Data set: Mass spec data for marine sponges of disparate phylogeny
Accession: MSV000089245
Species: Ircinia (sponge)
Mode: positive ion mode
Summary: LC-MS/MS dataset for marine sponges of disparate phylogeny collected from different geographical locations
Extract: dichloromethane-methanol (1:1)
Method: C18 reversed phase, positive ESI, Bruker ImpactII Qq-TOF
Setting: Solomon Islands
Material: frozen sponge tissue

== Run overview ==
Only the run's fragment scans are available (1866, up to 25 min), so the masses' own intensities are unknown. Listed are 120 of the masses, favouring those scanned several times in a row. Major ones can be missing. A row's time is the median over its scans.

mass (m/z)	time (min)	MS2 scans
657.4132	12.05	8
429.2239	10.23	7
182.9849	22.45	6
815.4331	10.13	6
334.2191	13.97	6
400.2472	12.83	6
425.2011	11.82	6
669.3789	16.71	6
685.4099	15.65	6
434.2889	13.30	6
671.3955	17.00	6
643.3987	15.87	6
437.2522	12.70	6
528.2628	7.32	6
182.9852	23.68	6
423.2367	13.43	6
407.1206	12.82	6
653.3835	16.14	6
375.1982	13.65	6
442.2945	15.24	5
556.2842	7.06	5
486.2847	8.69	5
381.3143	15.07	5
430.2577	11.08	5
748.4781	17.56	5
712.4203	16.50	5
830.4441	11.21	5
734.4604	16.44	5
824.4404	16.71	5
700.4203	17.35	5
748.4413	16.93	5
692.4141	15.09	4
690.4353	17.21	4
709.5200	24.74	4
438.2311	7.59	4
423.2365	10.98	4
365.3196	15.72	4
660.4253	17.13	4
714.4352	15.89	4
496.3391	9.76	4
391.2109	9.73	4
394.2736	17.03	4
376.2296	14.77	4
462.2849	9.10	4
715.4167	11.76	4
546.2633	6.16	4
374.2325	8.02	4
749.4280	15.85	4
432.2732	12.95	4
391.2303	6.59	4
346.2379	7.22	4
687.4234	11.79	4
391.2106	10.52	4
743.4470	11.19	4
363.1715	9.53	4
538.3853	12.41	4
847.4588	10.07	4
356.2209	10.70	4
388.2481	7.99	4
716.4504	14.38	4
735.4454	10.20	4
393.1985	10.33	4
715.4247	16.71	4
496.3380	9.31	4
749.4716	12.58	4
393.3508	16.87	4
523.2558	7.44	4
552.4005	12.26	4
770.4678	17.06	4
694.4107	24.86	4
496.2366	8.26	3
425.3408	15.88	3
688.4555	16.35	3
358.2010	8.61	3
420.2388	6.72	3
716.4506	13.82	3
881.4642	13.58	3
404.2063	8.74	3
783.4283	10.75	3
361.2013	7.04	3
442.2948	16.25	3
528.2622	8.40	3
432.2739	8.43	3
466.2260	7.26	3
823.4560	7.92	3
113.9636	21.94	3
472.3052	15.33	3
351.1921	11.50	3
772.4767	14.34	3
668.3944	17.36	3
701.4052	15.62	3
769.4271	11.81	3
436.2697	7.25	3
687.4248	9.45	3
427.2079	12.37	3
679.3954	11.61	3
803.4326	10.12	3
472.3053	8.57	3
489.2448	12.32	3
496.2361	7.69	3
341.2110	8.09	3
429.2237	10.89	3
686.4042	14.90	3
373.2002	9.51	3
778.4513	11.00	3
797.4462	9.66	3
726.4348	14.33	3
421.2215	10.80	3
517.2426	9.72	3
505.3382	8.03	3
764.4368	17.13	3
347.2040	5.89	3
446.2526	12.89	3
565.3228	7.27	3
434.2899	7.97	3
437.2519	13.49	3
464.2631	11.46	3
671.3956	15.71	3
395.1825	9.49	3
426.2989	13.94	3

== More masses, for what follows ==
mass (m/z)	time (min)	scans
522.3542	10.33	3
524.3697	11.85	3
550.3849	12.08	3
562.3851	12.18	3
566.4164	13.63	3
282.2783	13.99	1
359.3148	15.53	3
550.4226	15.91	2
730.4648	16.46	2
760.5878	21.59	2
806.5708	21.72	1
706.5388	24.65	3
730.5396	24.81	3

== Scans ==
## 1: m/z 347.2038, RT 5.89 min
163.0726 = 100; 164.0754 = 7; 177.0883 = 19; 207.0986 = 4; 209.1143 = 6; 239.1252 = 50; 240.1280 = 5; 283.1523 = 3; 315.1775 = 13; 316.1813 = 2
[M+H]+ of C13H26N6O5; best candidate, uncertain: COCNc1nc(N(COC)COC)nc(N(COC)COC)n1. Confidence 0.69. Likely class: Triazines.
Peak formulas, by exact mass:
  163.0726 C6H7N6+
  177.0883 C7H9N6+
  209.1143 C7H17N2O5+
  315.1775 C12H23N6O4+
Possible structures for C13H26N6O5 [M+H]+ (probability):
  COCNc1nc(N(COC)COC)nc(N(COC)COC)n1 69%
  none of these 31%

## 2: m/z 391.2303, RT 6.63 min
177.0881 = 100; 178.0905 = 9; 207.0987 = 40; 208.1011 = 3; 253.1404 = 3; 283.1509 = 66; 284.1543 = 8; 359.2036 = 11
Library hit: Hexa(methoxymethyl)melamine; C15H30N6O6; [M+H]+; COCN(COC)c1nc(N(COC)COC)nc(N(COC)COC)n1. Compound class: Organic nitrogen compounds > Organonitrogen compounds.
Peak formulas, by exact mass:
  177.0881 C7H9N6+
  207.0987 C8H11N6O+
  253.1404 C9H21N2O6+
  359.2036 C14H27N6O5+

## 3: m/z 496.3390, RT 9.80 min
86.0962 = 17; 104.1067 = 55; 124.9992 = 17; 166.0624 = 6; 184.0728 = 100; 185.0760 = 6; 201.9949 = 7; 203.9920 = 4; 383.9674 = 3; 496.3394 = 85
Fragments are those of a lysophosphatidylcholine. Mass fits LPC 16:0, C24H50NO7P, as [M+H]+. The spectrum gives chain length, not branching or attachment site.
Peak formulas, by exact mass:
  86.0962 C5H12N+
  104.1067 C5H14NO+
  124.9992 C2H6O4P+
  166.0624 C5H13NO3P+
  184.0728 C5H15NO4P+
  496.3394 precursor

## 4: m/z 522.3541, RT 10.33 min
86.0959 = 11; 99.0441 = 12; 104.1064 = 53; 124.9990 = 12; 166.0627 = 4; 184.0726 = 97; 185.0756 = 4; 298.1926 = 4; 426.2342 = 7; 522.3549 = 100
Level 3: LPC 18:1 | C26H52NO7P | [M+H]+.
Peak formulas, by exact mass:
  86.0959 C5H12N+
  99.0441 C5H7O2+
  104.1064 C5H14NO+
  124.9990 C2H6O4P+
  166.0627 C5H13NO3P+
  184.0726 C5H15NO4P+
  522.3549 precursor

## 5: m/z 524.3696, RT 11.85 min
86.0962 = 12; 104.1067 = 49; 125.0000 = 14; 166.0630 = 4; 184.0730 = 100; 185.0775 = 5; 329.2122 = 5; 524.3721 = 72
[M+H]+ of LPC 18:0, C26H54NO7P (rule-based lipid annotation). The spectrum gives chain length, not branching or attachment site.
Peak formulas, by exact mass:
  86.0962 C5H12N+
  104.1067 C5H14NO+
  125.0000 C2H6O4P+
  166.0630 C5H13NO3P+
  184.0730 C5H15NO4P+
  524.3721 precursor

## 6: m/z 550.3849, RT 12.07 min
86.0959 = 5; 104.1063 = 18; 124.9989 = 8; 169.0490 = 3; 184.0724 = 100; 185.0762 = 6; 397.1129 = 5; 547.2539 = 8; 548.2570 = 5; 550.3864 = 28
Level 3: LPC 20:1 | C28H56NO7P | [M+H]+.
Peak formulas, by exact mass:
  86.0959 C5H12N+
  104.1063 C5H14NO+
  124.9989 C2H6O4P+
  184.0724 C5H15NO4P+
  550.3864 precursor

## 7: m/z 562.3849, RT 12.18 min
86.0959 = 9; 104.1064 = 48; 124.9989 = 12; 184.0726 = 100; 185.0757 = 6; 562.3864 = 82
Fragments are those of a lysophosphatidylcholine. Mass fits LPC 21:2, C29H56NO7P, as [M+H]+. The chain is known only by its carbons and double bonds.
Peak formulas, by exact mass:
  86.0959 C5H12N+
  104.1064 C5H14NO+
  124.9989 C2H6O4P+
  184.0726 C5H15NO4P+
  562.3864 precursor

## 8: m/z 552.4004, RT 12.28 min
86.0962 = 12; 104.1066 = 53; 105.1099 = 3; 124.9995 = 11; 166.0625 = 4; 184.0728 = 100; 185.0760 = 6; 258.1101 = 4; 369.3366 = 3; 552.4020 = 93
Lipid: LPC 20:0 (C28H58NO7P, [M+H]+).
Peak formulas, by exact mass:
  86.0962 C5H12N+
  104.1066 C5H14NO+
  124.9995 C2H6O4P+
  184.0728 C5H15NO4P+
  552.4020 precursor

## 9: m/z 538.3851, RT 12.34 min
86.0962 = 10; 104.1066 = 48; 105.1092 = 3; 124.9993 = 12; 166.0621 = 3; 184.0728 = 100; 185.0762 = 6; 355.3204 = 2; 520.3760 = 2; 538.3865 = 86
Lipid: LPC 19:0 (C27H56NO7P, [M+H]+).
Peak formulas, by exact mass:
  86.0962 C5H12N+
  104.1066 C5H14NO+
  124.9993 C2H6O4P+
  184.0728 C5H15NO4P+
  538.3865 precursor

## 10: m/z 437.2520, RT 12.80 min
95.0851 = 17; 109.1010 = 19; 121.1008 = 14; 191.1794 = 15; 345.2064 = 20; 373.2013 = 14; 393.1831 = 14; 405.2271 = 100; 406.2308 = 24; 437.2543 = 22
Likely formula C24H36O7 ([M+H]+, ion C24H37O7+). Confidence 0.82.
Peak formulas, by exact mass:
  95.0851 C7H11+
  109.1010 C8H13+
  121.1008 C9H13+
  191.1794 C14H23+
  345.2064 C21H29O4+
  373.2013 C22H29O5+
  405.2271 C23H33O6+
  437.2543 precursor

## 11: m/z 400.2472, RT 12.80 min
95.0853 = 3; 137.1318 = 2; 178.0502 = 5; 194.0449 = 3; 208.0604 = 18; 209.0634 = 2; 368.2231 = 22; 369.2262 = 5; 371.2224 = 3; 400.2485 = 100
Likely formula C24H33NO4 ([M+H]+, ion C24H34NO4+). Confidence 0.77.
Peak formulas, by exact mass:
  95.0853 C7H11+
  178.0502 C9H8NO3+
  194.0449 C9H8NO4+
  208.0604 C10H10NO4+
  368.2231 C23H30NO3+
  371.2224 C23H31O4+
  400.2485 precursor
Possible structures for C24H33NO4 [M+H]+ (probability):
  COC1NC(=O)c2cc(O)c3c(c21)OC1(C3)C(C)CCC2C(C)(C)CCCC21C (in silico) 9%
  COC1CC(C)(C)C2CCC(C)C3(C)Cc4cc(O)c5c(c4OC23C1)CNC5=O 7%
  none of these 84%

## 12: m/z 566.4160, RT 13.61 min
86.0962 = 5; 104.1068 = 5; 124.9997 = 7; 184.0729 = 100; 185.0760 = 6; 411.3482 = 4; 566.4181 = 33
LPC 21:0, C29H60NO7P, [M+H]+; lysophosphatidylcholine by its class-specific fragments. The spectrum gives chain length, not branching or attachment site.
Peak formulas, by exact mass:
  86.0962 C5H12N+
  104.1068 C5H14NO+
  124.9997 C2H6O4P+
  184.0729 C5H15NO4P+
  566.4181 precursor

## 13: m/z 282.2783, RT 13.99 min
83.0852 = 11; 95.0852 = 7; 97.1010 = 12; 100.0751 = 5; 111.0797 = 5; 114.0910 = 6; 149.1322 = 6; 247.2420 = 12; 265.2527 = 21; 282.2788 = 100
Tentative: FA 18:1 amide (C18H35NO, [M+H]+). The chain is known only by its carbons and double bonds. Class: fatty acid amide.
Peak formulas, by exact mass:
  83.0852 C6H11+
  95.0852 C7H11+
  97.1010 C7H13+
  100.0751 C5H10NO+
  111.0797 C7H11O+
  114.0910 C6H12NO+
  149.1322 C11H17+
  247.2420 C18H31+
  265.2527 C18H33O+
  282.2788 precursor

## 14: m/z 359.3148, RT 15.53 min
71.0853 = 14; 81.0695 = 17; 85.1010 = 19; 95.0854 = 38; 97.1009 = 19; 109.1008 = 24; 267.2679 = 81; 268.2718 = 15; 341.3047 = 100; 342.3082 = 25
Level 3: C21H42O4 | [M+H]+ | MG 18:0 or isomer. Branching and the place of the chain on the backbone are not determined. Class: monoacylglycerol.
Peak formulas, by exact mass:
  71.0853 C5H11+
  81.0695 C6H9+
  85.1010 C6H13+
  95.0854 C7H11+
  97.1009 C7H13+
  109.1008 C8H13+
  267.2679 C18H35O+
  341.3047 C21H41O3+

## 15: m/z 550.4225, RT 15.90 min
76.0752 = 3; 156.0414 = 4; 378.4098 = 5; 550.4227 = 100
A weak lead: LPE O-24:1, C29H60NO6P, [M+H]+. A better scan would help confirm this. Confidence 0.61.
Peak formulas, by exact mass:
  76.0752 C3H10NO+
  156.0414 C3H11NO4P+
  378.4098 C26H52N+
  550.4227 precursor

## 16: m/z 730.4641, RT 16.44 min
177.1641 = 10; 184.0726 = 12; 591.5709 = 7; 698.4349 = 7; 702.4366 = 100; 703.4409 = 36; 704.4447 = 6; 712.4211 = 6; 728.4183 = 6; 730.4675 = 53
A weak lead: PS 32:3, C38H68NO10P, [M+H]+. Confidence 0.58.
Peak formulas, by exact mass:
  184.0726 C5H15NO4P+
  698.4349 C37H65NO9P+
  702.4366 C36H65NO10P+
  730.4675 precursor

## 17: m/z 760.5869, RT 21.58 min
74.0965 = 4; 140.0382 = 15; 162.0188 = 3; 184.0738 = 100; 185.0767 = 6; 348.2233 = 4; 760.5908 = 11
PC 34:1, C42H82NO8P, [M+H]+; phosphatidylcholine by its class-specific fragments. Sum composition; the individual chains are not resolved.

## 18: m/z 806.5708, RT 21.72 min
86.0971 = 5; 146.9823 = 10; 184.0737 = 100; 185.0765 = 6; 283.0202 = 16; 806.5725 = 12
Likely the lipid PC 38:6 (C46H80NO8P, [M+H]+). Confidence 0.87.
Peak formulas, by exact mass:
  86.0971 C5H12N+
  806.5725 precursor

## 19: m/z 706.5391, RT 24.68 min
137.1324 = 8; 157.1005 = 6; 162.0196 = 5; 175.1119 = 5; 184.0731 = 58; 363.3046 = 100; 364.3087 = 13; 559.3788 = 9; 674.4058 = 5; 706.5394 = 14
Level 3: PC 30:0 | C38H76NO8P | [M+H]+.
Peak formulas, by exact mass:
  157.1005 C12H13+
  175.1119 C12H15O+
  184.0731 C5H15NO4P+
  363.3046 C27H39+
  706.5394 precursor

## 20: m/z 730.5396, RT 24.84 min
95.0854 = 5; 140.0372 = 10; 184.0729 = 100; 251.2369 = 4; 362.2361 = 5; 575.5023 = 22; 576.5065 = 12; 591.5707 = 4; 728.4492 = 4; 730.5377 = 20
PC 32:2, C40H76NO8P, [M+H]+; phosphatidylcholine by its class-specific fragments. Only the total of carbons and double bonds is known.
Peak formulas, by exact mass:
  95.0854 C7H11+
  184.0729 C5H15NO4P+
  575.5023 C37H67O4+
  576.5065 C33H71NO4P+
  730.5377 precursor

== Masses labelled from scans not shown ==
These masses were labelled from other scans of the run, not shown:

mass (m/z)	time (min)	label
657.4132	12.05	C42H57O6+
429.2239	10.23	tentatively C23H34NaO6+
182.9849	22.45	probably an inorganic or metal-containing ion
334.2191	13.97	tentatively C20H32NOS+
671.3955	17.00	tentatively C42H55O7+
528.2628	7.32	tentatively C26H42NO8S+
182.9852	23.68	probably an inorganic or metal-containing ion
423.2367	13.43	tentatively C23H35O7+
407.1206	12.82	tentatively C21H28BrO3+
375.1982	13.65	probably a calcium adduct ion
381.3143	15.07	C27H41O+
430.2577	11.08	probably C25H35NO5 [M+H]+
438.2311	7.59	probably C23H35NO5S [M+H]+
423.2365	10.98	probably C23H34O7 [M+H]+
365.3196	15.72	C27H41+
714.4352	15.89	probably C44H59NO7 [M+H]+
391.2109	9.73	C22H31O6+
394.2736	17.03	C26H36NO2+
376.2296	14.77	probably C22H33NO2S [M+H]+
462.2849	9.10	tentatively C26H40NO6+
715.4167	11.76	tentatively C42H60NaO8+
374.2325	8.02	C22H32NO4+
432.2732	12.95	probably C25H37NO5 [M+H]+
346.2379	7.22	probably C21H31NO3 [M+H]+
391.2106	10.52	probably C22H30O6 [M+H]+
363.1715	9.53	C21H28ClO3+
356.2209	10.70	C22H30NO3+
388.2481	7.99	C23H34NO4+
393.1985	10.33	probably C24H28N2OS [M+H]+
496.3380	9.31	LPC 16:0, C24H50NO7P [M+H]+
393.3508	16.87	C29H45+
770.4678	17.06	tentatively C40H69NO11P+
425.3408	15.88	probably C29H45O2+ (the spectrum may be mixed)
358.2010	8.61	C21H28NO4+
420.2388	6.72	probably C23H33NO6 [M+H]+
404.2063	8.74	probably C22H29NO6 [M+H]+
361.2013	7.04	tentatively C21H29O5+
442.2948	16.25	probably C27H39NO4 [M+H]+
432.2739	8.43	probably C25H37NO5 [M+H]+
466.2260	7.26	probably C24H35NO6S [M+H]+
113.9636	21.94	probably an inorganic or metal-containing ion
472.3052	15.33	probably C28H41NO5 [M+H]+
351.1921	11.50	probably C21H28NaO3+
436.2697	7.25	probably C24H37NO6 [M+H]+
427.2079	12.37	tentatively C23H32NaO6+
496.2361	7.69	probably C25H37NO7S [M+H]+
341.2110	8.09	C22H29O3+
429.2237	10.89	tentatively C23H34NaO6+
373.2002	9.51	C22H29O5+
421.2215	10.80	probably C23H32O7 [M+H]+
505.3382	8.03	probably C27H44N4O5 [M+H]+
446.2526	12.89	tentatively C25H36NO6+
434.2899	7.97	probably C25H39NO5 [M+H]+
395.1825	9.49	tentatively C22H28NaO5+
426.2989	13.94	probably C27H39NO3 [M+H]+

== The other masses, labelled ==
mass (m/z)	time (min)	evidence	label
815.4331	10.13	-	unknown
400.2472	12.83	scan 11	probably C24H33NO4 [M+H]+
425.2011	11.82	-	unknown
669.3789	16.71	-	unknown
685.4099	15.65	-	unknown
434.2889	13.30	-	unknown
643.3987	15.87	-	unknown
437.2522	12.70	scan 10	probably C24H36O7 [M+H]+
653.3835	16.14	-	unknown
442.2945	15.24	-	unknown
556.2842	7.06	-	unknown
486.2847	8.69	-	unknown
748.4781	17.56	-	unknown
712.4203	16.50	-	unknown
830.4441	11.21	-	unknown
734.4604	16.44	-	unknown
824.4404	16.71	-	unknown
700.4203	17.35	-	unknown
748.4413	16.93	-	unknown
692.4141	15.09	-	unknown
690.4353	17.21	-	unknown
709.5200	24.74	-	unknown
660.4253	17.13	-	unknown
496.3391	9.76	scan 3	LPC 16:0, C24H50NO7P [M+H]+
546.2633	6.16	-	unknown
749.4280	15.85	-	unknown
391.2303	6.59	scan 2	putatively Hexa(methoxymethyl)melamine, C15H30N6O6 [M+H]+, usually a lab contaminant
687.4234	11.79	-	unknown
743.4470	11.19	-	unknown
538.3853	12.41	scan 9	LPC 19:0, C27H56NO7P [M+H]+
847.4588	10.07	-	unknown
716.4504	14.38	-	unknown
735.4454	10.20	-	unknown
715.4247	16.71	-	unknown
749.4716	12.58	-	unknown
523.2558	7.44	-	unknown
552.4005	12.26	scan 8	LPC 20:0, C28H58NO7P [M+H]+
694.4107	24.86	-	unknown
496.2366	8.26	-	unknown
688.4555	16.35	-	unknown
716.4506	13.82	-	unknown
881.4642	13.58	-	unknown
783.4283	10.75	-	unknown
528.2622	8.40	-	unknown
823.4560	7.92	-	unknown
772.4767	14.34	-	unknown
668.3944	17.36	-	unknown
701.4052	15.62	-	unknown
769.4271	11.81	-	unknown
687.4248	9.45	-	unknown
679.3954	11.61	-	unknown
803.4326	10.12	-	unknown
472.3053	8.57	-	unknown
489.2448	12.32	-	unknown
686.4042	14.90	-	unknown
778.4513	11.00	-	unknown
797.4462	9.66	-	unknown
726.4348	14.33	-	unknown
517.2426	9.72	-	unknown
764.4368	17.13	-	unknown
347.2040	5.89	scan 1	tentatively COCNc1nc(N(COC)COC)nc(N(COC)COC)n1, C13H26N6O5 [M+H]+, usually a lab contaminant
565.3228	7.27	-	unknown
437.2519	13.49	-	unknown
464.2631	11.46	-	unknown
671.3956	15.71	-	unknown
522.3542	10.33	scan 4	LPC 18:1, C26H52NO7P [M+H]+
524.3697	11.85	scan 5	LPC 18:0, C26H54NO7P [M+H]+
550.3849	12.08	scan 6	LPC 20:1, C28H56NO7P [M+H]+
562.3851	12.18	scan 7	LPC 21:2, C29H56NO7P [M+H]+
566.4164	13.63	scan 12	LPC 21:0, C29H60NO7P [M+H]+
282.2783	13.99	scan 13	tentatively FA 18:1 amide or an isomer, C18H35NO [M+H]+, usually a lab contaminant
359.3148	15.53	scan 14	tentatively MG 18:0 or an isomer, C21H42O4 [M+H]+
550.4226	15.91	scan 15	tentatively LPE O-24:1, C29H60NO6P [M+H]+
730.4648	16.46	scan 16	tentatively PS 32:3, C38H68NO10P [M+H]+
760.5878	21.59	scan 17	PC 34:1, C42H82NO8P [M+H]+
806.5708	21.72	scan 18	likely PC 38:6, C46H80NO8P [M+H]+
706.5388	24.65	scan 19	PC 30:0, C38H76NO8P [M+H]+
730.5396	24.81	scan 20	PC 32:2, C40H76NO8P [M+H]+

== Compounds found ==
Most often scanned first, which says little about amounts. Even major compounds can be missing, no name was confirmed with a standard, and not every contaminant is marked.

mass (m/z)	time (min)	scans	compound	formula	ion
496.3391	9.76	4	LPC 16:0	C24H50NO7P	[M+H]+
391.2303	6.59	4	putatively Hexa(methoxymethyl)melamine, usually a lab contaminant	C15H30N6O6	[M+H]+
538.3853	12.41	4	LPC 19:0	C27H56NO7P	[M+H]+
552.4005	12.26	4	LPC 20:0	C28H58NO7P	[M+H]+
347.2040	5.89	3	tentatively COCNc1nc(N(COC)COC)nc(N(COC)COC)n1, usually a lab contaminant	C13H26N6O5	[M+H]+
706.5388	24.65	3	PC 30:0	C38H76NO8P	[M+H]+
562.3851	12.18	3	LPC 21:2	C29H56NO7P	[M+H]+
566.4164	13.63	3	LPC 21:0	C29H60NO7P	[M+H]+
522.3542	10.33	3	LPC 18:1	C26H52NO7P	[M+H]+
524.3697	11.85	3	LPC 18:0	C26H54NO7P	[M+H]+
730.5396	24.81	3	PC 32:2	C40H76NO8P	[M+H]+
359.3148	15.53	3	tentatively MG 18:0 or an isomer	C21H42O4	[M+H]+
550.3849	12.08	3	LPC 20:1	C28H56NO7P	[M+H]+
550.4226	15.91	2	tentatively LPE O-24:1	C29H60NO6P	[M+H]+
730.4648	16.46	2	tentatively PS 32:3	C38H68NO10P	[M+H]+
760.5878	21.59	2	PC 34:1	C42H82NO8P	[M+H]+
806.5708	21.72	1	likely PC 38:6	C46H80NO8P	[M+H]+
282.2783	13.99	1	tentatively FA 18:1 amide or an isomer, usually a lab contaminant	C18H35NO	[M+H]+